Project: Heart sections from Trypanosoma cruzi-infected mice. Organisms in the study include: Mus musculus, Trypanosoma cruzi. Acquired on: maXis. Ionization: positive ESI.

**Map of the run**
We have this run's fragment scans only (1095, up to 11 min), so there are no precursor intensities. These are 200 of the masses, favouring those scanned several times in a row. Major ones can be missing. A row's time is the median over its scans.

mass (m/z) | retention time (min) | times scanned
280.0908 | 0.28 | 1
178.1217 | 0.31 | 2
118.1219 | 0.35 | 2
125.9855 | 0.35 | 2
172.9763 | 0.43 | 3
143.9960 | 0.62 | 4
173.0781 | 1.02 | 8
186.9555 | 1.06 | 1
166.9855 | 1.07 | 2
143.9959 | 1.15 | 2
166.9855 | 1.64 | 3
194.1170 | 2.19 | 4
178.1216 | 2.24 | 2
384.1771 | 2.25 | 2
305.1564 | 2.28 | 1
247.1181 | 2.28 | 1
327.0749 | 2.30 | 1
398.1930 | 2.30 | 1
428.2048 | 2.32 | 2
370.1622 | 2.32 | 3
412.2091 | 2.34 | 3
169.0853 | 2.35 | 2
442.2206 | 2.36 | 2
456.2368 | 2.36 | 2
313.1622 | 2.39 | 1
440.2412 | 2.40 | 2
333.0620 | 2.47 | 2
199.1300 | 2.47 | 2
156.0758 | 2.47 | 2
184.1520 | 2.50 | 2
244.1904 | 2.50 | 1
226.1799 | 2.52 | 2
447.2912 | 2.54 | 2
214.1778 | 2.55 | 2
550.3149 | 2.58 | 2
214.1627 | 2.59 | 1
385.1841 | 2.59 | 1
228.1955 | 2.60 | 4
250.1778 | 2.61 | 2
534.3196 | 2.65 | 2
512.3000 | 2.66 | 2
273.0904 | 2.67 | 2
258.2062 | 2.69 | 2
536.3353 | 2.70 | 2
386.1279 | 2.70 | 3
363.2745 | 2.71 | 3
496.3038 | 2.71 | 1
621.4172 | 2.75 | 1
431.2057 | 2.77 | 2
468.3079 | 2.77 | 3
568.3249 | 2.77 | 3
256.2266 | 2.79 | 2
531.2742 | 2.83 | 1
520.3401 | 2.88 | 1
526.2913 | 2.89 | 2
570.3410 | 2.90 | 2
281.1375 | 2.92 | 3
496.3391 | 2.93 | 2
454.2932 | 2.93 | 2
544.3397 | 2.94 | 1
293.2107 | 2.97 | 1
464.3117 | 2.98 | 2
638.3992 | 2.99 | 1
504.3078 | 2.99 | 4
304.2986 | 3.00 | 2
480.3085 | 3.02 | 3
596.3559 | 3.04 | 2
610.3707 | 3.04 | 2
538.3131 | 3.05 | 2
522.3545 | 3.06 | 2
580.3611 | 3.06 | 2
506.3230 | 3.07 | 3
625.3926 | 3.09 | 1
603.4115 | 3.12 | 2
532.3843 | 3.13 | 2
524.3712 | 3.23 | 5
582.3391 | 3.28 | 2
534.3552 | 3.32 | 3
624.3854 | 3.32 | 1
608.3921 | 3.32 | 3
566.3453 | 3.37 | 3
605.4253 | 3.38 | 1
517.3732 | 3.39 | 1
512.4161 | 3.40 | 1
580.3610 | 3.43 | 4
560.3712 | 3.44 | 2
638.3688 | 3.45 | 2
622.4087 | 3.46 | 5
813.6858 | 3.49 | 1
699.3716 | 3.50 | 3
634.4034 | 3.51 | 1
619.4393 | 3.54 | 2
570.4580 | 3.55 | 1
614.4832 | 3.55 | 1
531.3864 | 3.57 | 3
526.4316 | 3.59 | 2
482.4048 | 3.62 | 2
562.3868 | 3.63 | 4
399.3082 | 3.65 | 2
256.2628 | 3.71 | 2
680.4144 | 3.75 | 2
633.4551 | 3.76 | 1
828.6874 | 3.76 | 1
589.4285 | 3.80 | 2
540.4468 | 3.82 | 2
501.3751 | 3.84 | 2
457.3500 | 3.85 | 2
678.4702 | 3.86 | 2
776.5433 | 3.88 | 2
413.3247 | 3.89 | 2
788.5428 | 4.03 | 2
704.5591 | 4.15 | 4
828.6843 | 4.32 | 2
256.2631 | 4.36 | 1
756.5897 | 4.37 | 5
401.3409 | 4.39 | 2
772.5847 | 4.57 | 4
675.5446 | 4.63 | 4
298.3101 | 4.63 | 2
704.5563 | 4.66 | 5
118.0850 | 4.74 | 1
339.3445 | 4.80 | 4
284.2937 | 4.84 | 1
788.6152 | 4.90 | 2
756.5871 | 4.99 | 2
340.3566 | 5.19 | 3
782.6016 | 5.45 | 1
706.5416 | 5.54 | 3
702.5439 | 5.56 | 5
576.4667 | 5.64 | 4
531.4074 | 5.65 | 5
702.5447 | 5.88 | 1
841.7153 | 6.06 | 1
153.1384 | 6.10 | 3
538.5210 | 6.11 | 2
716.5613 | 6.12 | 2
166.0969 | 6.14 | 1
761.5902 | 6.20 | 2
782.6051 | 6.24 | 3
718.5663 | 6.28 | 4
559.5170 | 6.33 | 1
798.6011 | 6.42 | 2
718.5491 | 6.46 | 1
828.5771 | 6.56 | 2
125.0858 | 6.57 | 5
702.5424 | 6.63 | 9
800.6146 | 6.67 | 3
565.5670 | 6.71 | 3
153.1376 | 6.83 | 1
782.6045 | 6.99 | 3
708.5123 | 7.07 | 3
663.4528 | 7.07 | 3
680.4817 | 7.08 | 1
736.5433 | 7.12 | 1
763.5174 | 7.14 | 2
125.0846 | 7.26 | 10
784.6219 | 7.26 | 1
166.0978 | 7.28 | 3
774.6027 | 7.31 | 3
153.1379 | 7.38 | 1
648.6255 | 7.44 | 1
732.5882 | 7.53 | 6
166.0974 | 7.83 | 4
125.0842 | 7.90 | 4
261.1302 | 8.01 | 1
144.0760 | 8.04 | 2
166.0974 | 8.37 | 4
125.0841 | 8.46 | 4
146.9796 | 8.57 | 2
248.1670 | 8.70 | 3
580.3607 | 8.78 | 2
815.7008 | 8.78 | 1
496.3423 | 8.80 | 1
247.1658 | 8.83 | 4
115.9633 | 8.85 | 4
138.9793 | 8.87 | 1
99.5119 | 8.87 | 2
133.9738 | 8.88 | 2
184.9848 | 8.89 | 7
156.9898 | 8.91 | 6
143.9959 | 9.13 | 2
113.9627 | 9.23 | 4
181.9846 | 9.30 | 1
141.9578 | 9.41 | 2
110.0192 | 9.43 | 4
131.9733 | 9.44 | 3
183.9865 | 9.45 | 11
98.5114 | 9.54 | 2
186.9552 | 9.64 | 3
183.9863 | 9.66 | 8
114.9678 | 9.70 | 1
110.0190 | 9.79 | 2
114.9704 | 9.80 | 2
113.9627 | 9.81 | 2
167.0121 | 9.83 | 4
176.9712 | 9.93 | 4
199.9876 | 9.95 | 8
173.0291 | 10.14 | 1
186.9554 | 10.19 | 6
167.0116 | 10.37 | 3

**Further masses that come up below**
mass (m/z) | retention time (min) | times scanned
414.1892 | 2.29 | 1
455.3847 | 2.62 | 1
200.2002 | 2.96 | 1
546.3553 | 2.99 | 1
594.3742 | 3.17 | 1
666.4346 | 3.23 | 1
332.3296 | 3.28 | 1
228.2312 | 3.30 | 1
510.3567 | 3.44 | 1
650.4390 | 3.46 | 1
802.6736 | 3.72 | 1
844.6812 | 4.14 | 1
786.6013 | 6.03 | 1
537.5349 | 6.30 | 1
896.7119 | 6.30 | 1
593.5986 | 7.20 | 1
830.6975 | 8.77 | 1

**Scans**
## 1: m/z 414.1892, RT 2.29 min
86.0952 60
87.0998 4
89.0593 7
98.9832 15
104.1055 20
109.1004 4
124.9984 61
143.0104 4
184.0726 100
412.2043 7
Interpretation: Tentatively the lipid LPC 8:1;O2 (C16H32NO9P, [M+H]+). Estimated probability 0.64.
Peak formulas, by exact mass: m/z 109.1004 C8H13+ | m/z 104.1055 C5H14NO+ | m/z 98.9832 H4O4P+ | m/z 89.0593 C4H9O2+ | m/z 86.0952 C5H12N+

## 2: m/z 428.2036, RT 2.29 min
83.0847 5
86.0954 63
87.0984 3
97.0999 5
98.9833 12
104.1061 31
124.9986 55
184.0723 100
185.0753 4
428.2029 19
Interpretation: Probably LPC 9:1;O2, C17H34NO9P, as [M+H]+. Estimated probability 0.76.
Peak formulas, by exact mass: m/z 428.2029 C17H35NO9P+ precursor | m/z 104.1061 C5H14NO+ | m/z 98.9833 H4O4P+ | m/z 97.0999 C7H13+ | m/z 86.0954 C5H12N+ | m/z 83.0847 C6H11+

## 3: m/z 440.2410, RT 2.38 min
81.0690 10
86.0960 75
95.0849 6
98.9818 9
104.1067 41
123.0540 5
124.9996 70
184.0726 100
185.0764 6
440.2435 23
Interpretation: Tentatively the lipid PC 11:0 (C19H38NO8P, [M+H]+). Estimated probability 0.92.
Peak formulas, by exact mass: m/z 104.1067 C5H14NO+ | m/z 95.0849 C7H11+ | m/z 86.0960 C5H12N+ | m/z 81.0690 C6H9+

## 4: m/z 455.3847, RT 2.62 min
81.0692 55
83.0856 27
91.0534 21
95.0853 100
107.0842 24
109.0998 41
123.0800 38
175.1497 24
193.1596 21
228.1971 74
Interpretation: Tentatively 13-aminotridec-8-enoic acid, NCCCCC=CCCCCCCC(=O)O or a related isomer (C13H25NO2, [2M+H]+). Estimated probability 0.57. Class: Fatty Acyls. Another ion of the same compound would help confirm this.
Peak formulas, by exact mass: m/z 123.0800 C8H11O+ | m/z 109.0998 C8H13+ | m/z 107.0842 C8H11+ | m/z 95.0853 C7H11+ | m/z 91.0534 C7H7+ | m/z 83.0856 C6H11+ | m/z 81.0692 C6H9+

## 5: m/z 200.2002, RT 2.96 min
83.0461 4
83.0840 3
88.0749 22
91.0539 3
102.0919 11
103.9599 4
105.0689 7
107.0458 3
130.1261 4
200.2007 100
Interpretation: Tentatively Dodecanamide, CCCCCCCCCCCC(N)=O or a related isomer (C12H25NO, [M+H]+). Estimated probability 0.54.
Peak formulas, by exact mass: m/z 200.2007 C12H26NO+ precursor | m/z 102.0919 C5H12NO+ | m/z 88.0749 C4H10NO+ | m/z 83.0840 C6H11+

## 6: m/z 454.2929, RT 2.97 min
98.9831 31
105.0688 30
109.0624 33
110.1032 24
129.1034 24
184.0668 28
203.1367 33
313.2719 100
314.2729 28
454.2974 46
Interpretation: Fragments are those of a lysophosphatidylethanolamine. Mass fits LPE 16:0, C21H44NO7P, as [M+H]+.
Peak formulas, by exact mass: m/z 313.2719 C19H37O3+ | m/z 105.0688 C8H9+ | m/z 98.9831 H4O4P+

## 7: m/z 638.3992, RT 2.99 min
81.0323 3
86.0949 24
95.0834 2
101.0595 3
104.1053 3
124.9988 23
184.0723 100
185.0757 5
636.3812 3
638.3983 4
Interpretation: Tentatively the lipid PC 23:1;O2 (C31H60NO10P, [M+H]+). Estimated probability 0.63.
Peak formulas, by exact mass: m/z 638.3983 C31H61NO10P+ precursor | m/z 86.0949 C5H12N+

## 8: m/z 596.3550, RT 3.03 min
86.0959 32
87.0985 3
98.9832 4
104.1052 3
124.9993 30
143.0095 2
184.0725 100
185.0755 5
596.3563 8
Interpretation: Probably PC 20:1;O2, C28H54NO10P, as [M+H]+. Estimated probability 0.77.
Peak formulas, by exact mass: m/z 596.3563 C28H55NO10P+ precursor | m/z 86.0959 C5H12N+

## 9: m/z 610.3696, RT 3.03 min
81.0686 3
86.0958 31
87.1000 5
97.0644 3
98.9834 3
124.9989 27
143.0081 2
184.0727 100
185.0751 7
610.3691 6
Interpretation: Tentatively the lipid PC 21:1;O2 (C29H56NO10P, [M+H]+). Estimated probability 0.95.
Peak formulas, by exact mass: m/z 610.3691 C29H57NO10P+ precursor | m/z 86.0958 C5H12N+

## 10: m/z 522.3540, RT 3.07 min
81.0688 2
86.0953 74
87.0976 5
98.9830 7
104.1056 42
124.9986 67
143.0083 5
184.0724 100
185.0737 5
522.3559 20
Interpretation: Level 3: LPC 18:1 | C26H52NO7P | [M+H]+.
Peak formulas, by exact mass: m/z 522.3559 C26H53NO7P+ precursor | m/z 143.0083 C2H8O5P+ | m/z 104.1056 C5H14NO+ | m/z 98.9830 H4O4P+ | m/z 86.0953 C5H12N+

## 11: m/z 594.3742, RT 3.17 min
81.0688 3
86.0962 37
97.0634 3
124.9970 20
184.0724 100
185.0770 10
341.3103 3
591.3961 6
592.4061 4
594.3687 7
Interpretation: Tentatively the lipid PC 21:1;O (C29H56NO9P, [M+H]+). Estimated probability 0.51.
Peak formulas, by exact mass: m/z 594.3687 C29H57NO9P+ precursor | m/z 86.0962 C5H12N+

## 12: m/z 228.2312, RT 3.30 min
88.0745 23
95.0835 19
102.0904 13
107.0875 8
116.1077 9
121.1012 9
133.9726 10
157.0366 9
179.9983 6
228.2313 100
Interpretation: Tentatively Tetradecanamide, CCCCCCCCCCCCCC(N)=O or a related isomer (C14H29NO, [M+H]+). Estimated probability 0.53.
Peak formulas, by exact mass: m/z 228.2313 C14H30NO+ precursor | m/z 121.1012 C9H13+ | m/z 116.1077 C6H14NO+ | m/z 102.0904 C5H12NO+ | m/z 95.0835 C7H11+ | m/z 88.0745 C4H10NO+

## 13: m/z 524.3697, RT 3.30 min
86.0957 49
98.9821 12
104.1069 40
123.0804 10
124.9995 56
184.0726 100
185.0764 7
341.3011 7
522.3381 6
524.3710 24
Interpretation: [M+H]+ of LPC 18:0, C26H54NO7P (rule-based lipid annotation).
Peak formulas, by exact mass: m/z 524.3710 C26H55NO7P+ precursor | m/z 341.3011 C21H41O3+ | m/z 123.0804 C8H11O+ | m/z 104.1069 C5H14NO+ | m/z 98.9821 H4O4P+ | m/z 86.0957 C5H12N+

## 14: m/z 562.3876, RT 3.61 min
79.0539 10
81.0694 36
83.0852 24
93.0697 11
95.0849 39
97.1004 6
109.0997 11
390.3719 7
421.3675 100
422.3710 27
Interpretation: Level 3: LPE 24:2 | C29H56NO7P | [M+H]+.
Peak formulas, by exact mass: m/z 421.3675 C27H49O3+ | m/z 390.3719 C26H48NO+ | m/z 109.0997 C8H13+ | m/z 97.1004 C7H13+ | m/z 95.0849 C7H11+ | m/z 93.0697 C7H9+ | m/z 83.0852 C6H11+ | m/z 81.0694 C6H9+ | m/z 79.0539 C6H7+

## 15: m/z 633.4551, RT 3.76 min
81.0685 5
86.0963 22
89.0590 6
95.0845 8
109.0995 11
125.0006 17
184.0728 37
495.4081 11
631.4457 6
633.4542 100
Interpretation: Tentatively the lipid LPC 25:3 or its isomer PC O-25:3 (C33H62NO7P, [M+NH4]+). A better scan would help confirm this. Estimated probability 0.62.
Peak formulas, by exact mass: m/z 633.4542 C33H66N2O7P+ precursor | m/z 109.0995 C8H13+ | m/z 95.0845 C7H11+ | m/z 86.0963 C5H12N+ | m/z 81.0685 C6H9+

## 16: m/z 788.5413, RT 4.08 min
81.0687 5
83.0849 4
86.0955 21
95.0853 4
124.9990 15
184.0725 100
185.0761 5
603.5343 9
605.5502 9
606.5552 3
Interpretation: Probably PS 36:2, C42H78NO10P, as [M+H]+. Estimated probability 0.83.
Peak formulas, by exact mass: m/z 605.5502 C39H73O4+ | m/z 603.5343 C39H71O4+ | m/z 86.0955 C5H12N+ | m/z 81.0687 C6H9+

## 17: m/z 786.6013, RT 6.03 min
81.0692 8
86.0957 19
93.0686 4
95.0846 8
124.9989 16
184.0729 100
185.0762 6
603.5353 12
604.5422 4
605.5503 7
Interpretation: phosphatidylcholine; PC 36:2; C44H84NO8P; [M+H]+.
Peak formulas, by exact mass: m/z 605.5503 C39H73O4+ | m/z 603.5353 C39H71O4+ | m/z 95.0846 C7H11+ | m/z 86.0957 C5H12N+ | m/z 81.0692 C6H9+

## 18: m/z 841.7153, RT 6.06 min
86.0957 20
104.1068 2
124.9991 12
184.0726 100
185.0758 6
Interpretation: [M+H]+ of SM 44:2;O2, C49H97N2O6P (rule-based lipid annotation).
Peak formulas, by exact mass: m/z 86.0957 C5H12N+

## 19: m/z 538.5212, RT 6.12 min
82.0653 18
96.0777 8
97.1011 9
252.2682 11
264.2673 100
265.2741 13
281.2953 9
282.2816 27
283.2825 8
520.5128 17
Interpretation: Tentative: Cer 18:1;O2/16:0 (C34H67NO3, [M+H]+). Compound class: ceramide.
Peak formulas, by exact mass: m/z 264.2673 C18H34N+ | m/z 252.2682 C17H34N+ | m/z 82.0653 C5H8N+

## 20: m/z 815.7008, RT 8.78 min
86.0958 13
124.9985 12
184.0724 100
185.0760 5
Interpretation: Lipid: SM 42:1;O2 (C47H95N2O6P, [M+H]+).
Peak formulas, by exact mass: m/z 86.0958 C5H12N+

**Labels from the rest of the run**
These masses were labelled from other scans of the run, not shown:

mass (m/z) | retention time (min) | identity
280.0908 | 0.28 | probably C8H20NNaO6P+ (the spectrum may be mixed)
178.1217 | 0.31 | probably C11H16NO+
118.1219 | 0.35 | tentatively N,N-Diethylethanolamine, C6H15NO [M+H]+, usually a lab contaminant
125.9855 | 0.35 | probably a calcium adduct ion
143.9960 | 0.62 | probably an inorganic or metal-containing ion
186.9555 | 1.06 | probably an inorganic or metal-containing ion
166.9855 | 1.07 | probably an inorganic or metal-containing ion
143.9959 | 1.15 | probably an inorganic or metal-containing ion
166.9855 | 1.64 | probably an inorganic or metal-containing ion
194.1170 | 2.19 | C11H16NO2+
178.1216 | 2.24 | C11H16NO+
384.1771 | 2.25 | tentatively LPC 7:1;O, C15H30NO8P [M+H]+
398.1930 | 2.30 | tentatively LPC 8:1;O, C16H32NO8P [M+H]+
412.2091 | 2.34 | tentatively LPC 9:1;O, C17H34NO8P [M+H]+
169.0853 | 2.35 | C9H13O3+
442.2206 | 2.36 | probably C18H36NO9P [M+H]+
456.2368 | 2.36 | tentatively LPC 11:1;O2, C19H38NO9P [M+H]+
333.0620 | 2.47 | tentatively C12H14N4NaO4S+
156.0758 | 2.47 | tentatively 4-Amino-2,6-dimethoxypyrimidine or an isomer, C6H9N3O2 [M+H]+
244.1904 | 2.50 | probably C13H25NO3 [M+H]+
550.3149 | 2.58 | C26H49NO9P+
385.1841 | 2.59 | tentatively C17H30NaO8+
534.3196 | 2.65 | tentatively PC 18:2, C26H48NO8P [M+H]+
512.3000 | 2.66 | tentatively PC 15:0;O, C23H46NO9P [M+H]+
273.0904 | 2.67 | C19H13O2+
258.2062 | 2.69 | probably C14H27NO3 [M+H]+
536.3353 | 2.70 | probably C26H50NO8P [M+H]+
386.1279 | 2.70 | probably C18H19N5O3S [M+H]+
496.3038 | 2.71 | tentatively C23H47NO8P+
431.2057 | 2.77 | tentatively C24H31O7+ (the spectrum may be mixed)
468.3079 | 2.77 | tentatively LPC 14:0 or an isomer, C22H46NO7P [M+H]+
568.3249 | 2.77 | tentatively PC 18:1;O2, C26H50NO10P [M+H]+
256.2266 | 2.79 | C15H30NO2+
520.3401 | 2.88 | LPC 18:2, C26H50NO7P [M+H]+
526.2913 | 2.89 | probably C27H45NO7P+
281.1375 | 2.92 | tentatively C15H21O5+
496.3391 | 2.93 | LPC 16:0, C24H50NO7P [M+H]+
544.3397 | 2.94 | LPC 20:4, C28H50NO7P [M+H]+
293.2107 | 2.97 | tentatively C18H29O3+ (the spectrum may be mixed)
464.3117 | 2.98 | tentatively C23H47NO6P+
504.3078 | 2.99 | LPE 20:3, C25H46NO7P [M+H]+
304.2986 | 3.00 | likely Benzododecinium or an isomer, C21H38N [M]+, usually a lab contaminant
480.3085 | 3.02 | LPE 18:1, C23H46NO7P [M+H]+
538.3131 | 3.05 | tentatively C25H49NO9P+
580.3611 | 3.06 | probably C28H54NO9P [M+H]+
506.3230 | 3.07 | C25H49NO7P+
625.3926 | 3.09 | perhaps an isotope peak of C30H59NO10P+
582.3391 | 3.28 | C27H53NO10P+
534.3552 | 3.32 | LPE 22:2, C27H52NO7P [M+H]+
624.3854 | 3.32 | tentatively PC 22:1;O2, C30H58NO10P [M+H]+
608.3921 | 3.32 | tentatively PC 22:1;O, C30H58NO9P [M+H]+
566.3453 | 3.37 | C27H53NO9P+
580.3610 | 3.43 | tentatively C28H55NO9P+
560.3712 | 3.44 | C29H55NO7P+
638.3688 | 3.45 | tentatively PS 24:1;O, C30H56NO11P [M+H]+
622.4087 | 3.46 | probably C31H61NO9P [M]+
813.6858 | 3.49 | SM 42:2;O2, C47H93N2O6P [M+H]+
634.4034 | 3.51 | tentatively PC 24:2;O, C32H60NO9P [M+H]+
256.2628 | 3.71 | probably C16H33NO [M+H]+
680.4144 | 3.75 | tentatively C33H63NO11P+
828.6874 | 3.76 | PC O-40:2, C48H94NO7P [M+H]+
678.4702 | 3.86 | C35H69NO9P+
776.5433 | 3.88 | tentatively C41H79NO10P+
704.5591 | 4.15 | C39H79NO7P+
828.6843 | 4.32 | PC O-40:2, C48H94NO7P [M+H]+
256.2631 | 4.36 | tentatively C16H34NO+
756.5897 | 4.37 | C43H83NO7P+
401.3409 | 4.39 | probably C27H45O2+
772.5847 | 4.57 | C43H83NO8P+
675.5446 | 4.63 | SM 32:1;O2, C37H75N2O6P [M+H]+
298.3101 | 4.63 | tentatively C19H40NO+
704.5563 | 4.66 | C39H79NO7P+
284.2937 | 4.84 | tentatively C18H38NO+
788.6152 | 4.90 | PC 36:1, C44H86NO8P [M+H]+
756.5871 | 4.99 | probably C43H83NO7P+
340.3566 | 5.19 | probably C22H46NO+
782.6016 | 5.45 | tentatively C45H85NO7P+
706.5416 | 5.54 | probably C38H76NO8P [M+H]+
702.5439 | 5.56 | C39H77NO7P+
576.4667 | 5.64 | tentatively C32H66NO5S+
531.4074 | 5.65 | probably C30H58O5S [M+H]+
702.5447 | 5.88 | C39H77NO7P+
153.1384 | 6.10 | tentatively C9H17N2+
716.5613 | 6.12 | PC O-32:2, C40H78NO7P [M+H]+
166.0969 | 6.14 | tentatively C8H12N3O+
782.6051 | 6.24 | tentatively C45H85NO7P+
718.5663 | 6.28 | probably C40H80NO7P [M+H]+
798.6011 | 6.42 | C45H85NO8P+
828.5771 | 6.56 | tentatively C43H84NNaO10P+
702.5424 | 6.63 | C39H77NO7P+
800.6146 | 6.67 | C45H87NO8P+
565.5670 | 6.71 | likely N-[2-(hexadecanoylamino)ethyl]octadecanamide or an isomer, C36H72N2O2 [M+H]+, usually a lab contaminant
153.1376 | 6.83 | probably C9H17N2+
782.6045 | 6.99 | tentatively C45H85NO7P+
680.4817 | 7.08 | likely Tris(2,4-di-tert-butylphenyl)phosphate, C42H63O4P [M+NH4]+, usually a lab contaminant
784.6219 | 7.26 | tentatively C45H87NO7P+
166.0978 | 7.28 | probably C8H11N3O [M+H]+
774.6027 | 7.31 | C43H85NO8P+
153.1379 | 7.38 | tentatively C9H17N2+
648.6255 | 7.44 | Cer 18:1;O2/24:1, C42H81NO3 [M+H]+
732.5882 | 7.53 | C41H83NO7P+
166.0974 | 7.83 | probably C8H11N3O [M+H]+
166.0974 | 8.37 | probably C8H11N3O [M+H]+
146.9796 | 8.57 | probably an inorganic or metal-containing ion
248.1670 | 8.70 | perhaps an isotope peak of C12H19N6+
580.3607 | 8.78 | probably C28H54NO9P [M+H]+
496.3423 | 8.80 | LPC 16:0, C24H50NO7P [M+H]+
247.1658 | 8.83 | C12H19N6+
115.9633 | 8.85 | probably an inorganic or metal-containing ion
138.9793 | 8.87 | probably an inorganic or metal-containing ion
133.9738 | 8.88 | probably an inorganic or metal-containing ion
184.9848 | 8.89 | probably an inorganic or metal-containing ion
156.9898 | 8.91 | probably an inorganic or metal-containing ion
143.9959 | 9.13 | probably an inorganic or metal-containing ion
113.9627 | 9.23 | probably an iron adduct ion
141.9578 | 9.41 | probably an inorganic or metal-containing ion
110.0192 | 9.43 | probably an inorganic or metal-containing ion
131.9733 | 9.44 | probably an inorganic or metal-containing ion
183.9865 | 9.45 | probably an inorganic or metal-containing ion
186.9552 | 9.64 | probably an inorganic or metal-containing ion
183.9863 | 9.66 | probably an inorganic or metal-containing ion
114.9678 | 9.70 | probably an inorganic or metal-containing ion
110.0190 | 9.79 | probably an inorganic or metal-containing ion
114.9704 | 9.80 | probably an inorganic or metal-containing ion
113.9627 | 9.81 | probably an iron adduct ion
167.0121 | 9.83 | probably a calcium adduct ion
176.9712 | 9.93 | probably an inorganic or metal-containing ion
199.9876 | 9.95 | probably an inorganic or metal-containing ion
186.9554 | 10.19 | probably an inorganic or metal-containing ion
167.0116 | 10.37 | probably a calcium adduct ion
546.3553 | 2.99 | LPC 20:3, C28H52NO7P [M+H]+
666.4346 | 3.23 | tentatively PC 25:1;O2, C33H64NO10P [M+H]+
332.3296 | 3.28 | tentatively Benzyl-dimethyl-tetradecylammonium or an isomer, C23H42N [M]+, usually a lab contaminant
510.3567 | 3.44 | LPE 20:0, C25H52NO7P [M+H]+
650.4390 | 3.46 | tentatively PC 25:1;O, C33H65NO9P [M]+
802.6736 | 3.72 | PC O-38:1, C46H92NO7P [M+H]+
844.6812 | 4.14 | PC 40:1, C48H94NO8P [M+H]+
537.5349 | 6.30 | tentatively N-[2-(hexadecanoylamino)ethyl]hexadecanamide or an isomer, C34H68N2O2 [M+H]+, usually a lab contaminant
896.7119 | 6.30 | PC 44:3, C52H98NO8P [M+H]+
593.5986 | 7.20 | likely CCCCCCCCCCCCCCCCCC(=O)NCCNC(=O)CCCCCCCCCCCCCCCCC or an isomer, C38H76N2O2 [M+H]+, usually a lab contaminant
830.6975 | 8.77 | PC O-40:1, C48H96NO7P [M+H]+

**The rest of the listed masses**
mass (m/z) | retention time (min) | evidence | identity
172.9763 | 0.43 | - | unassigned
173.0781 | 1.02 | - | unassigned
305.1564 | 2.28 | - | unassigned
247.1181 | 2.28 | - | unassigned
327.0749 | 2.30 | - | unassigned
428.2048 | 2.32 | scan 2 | likely LPC 9:1;O2, C17H34NO9P [M+H]+
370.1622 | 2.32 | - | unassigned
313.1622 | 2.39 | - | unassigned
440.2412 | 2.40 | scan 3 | tentatively PC 11:0, C19H38NO8P [M+H]+
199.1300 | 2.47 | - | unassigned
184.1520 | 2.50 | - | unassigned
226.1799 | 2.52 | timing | probably [M+H-H2O]+ of the molecule that gives 244.1904 (C13H25NO3)
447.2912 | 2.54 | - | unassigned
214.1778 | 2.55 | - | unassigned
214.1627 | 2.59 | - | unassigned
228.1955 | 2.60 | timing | probably [M+H]+ of the molecule that gives 455.3847 (tentatively 13-aminotridec-8-enoic acid or an isomer)
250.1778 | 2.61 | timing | probably [M+Na]+ of the molecule that gives 455.3847 (tentatively 13-aminotridec-8-enoic acid or an isomer)
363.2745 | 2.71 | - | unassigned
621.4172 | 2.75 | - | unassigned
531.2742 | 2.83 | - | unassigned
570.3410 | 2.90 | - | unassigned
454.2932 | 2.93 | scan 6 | LPE 16:0, C21H44NO7P [M+H]+
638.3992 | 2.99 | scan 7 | tentatively PC 23:1;O2, C31H60NO10P [M+H]+
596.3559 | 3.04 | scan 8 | likely PC 20:1;O2, C28H54NO10P [M+H]+
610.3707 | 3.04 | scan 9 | tentatively PC 21:1;O2, C29H56NO10P [M+H]+
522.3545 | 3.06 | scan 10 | LPC 18:1, C26H52NO7P [M+H]+
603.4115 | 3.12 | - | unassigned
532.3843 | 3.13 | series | probably an ethoxylated polymer, in a series with steps of C2H4O
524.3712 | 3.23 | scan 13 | LPC 18:0, C26H54NO7P [M+H]+
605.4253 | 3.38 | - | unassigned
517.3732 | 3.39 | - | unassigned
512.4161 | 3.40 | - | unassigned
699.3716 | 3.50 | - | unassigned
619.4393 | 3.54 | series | probably an ethoxylated polymer, in a series with steps of C2H4O
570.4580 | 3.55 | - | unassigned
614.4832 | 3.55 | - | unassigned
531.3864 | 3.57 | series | probably an ethoxylated polymer, in a series with steps of C2H4O
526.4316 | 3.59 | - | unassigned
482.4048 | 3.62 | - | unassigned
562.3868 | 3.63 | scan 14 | LPE 24:2, C29H56NO7P [M+H]+
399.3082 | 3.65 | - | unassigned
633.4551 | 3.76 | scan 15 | tentatively LPC 25:3 or its isomer PC O-25:3, C33H62NO7P [M+NH4]+
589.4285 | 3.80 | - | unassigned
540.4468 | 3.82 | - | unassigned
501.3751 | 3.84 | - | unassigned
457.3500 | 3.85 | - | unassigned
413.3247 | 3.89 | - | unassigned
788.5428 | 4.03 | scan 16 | likely PS 36:2, C42H78NO10P [M+H]+
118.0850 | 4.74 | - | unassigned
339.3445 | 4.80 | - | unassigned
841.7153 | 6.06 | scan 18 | SM 44:2;O2, C49H97N2O6P [M+H]+
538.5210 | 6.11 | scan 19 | tentatively Cer 18:1;O2/16:0 or an isomer, C34H67NO3 [M+H]+
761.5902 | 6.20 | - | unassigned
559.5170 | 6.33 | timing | probably [M+Na]+ of the molecule that gives 537.5349 (tentatively N-[2-(hexadecanoylamino)ethyl]hexadecanamide or an isomer), usually a lab contaminant
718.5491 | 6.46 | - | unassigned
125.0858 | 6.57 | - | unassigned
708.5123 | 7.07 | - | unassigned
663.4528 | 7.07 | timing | probably [M+H]+ of the molecule that gives 680.4817 (likely Tris(2,4-di-tert-butylphenyl)phosphate), usually a lab contaminant
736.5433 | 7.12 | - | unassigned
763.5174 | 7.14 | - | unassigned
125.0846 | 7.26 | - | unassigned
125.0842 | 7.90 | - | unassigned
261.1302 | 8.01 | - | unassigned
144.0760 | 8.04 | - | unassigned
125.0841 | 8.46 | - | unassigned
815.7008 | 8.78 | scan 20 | SM 42:1;O2, C47H95N2O6P [M+H]+
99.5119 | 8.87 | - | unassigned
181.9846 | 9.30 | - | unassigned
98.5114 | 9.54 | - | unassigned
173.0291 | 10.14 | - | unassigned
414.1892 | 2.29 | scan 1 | tentatively LPC 8:1;O2, C16H32NO9P [M+H]+
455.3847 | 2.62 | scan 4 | tentatively 13-aminotridec-8-enoic acid or an isomer, C13H25NO2 [2M+H]+
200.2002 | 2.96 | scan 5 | tentatively Dodecanamide or an isomer, C12H25NO [M+H]+, usually a lab contaminant
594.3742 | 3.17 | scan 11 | tentatively PC 21:1;O, C29H56NO9P [M+H]+
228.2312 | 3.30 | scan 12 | tentatively Tetradecanamide or an isomer, C14H29NO [M+H]+, usually a lab contaminant
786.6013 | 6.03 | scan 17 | PC 36:2, C44H84NO8P [M+H]+

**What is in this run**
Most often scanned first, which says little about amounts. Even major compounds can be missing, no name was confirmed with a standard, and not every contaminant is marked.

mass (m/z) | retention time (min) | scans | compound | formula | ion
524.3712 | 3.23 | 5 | LPC 18:0 | C26H54NO7P | [M+H]+
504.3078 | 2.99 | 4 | LPE 20:3 | C25H46NO7P | [M+H]+
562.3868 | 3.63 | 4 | LPE 24:2 | C29H56NO7P | [M+H]+
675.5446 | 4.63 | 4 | SM 32:1;O2 | C37H75N2O6P | [M+H]+
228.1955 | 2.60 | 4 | tentatively 13-aminotridec-8-enoic acid or an isomer | C13H25NO2 | probably [M+H]+
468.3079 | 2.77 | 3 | tentatively LPC 14:0 or an isomer | C22H46NO7P | [M+H]+
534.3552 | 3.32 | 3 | LPE 22:2 | C27H52NO7P | [M+H]+
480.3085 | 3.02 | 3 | LPE 18:1 | C23H46NO7P | [M+H]+
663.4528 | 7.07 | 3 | likely Tris(2,4-di-tert-butylphenyl)phosphate, usually a lab contaminant | C42H63O4P | probably [M+H]+
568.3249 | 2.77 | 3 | tentatively PC 18:1;O2 | C26H50NO10P | [M+H]+
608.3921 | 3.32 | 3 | tentatively PC 22:1;O | C30H58NO9P | [M+H]+
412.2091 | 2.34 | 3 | tentatively LPC 9:1;O | C17H34NO8P | [M+H]+
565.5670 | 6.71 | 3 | likely N-[2-(hexadecanoylamino)ethyl]octadecanamide or an isomer, usually a lab contaminant | C36H72N2O2 | [M+H]+
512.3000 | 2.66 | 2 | tentatively PC 15:0;O | C23H46NO9P | [M+H]+
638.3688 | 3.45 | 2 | tentatively PS 24:1;O | C30H56NO11P | [M+H]+
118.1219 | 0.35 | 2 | tentatively N,N-Diethylethanolamine, usually a lab contaminant | C6H15NO | [M+H]+
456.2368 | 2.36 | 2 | tentatively LPC 11:1;O2 | C19H38NO9P | [M+H]+
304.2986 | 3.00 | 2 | likely Benzododecinium or an isomer, usually a lab contaminant | C21H38N | [M]+
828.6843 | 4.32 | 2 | PC O-40:2 | C48H94NO7P | [M+H]+
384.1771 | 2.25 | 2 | tentatively LPC 7:1;O | C15H30NO8P | [M+H]+
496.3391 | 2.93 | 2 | LPC 16:0 | C24H50NO7P | [M+H]+
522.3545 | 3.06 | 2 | LPC 18:1 | C26H52NO7P | [M+H]+
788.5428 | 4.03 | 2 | likely PS 36:2 | C42H78NO10P | [M+H]+
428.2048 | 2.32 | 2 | likely LPC 9:1;O2 | C17H34NO9P | [M+H]+
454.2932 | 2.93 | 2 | LPE 16:0 | C21H44NO7P | [M+H]+
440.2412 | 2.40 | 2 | tentatively PC 11:0 | C19H38NO8P | [M+H]+
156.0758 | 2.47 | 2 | tentatively 4-Amino-2,6-dimethoxypyrimidine or an isomer | C6H9N3O2 | [M+H]+
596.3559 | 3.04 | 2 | likely PC 20:1;O2 | C28H54NO10P | [M+H]+
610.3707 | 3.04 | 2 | tentatively PC 21:1;O2 | C29H56NO10P | [M+H]+
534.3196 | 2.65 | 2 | tentatively PC 18:2 | C26H48NO8P | [M+H]+
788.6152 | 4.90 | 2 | PC 36:1 | C44H86NO8P | [M+H]+
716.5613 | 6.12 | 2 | PC O-32:2 | C40H78NO7P | [M+H]+
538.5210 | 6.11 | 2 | tentatively Cer 18:1;O2/16:0 or an isomer | C34H67NO3 | [M+H]+
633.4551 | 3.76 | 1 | tentatively LPC 25:3 or its isomer PC O-25:3 | C33H62NO7P | [M+NH4]+
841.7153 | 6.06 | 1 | SM 44:2;O2 | C49H97N2O6P | [M+H]+
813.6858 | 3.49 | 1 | SM 42:2;O2 | C47H93N2O6P | [M+H]+
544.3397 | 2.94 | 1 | LPC 20:4 | C28H50NO7P | [M+H]+
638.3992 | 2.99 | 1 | tentatively PC 23:1;O2 | C31H60NO10P | [M+H]+
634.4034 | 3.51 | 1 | tentatively PC 24:2;O | C32H60NO9P | [M+H]+
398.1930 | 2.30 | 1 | tentatively LPC 8:1;O | C16H32NO8P | [M+H]+
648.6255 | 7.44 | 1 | Cer 18:1;O2/24:1 | C42H81NO3 | [M+H]+
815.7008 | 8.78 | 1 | SM 42:1;O2 | C47H95N2O6P | [M+H]+
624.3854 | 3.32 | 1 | tentatively PC 22:1;O2 | C30H58NO10P | [M+H]+
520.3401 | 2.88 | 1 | LPC 18:2 | C26H50NO7P | [M+H]+
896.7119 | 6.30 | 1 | PC 44:3 | C52H98NO8P | [M+H]+
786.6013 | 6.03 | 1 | PC 36:2 | C44H84NO8P | [M+H]+
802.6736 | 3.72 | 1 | PC O-38:1 | C46H92NO7P | [M+H]+
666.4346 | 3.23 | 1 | tentatively PC 25:1;O2 | C33H64NO10P | [M+H]+
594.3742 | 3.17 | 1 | tentatively PC 21:1;O | C29H56NO9P | [M+H]+
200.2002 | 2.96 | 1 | tentatively Dodecanamide or an isomer, usually a lab contaminant | C12H25NO | [M+H]+
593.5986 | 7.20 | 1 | likely CCCCCCCCCCCCCCCCCC(=O)NCCNC(=O)CCCCCCCCCCCCCCCCC or an isomer, usually a lab contaminant | C38H76N2O2 | [M+H]+
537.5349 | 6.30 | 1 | tentatively N-[2-(hexadecanoylamino)ethyl]hexadecanamide or an isomer, usually a lab contaminant | C34H68N2O2 | [M+H]+
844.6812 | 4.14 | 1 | PC 40:1 | C48H94NO8P | [M+H]+
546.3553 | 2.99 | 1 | LPC 20:3 | C28H52NO7P | [M+H]+
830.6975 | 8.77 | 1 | PC O-40:1 | C48H96NO7P | [M+H]+
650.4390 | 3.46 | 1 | tentatively PC 25:1;O | C33H65NO9P | [M]+
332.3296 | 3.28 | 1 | tentatively Benzyl-dimethyl-tetradecylammonium or an isomer, usually a lab contaminant | C23H42N | [M]+
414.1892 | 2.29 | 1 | tentatively LPC 8:1;O2 | C16H32NO9P | [M+H]+
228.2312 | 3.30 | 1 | tentatively Tetradecanamide or an isomer, usually a lab contaminant | C14H29NO | [M+H]+
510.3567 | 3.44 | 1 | LPE 20:0 | C25H52NO7P | [M+H]+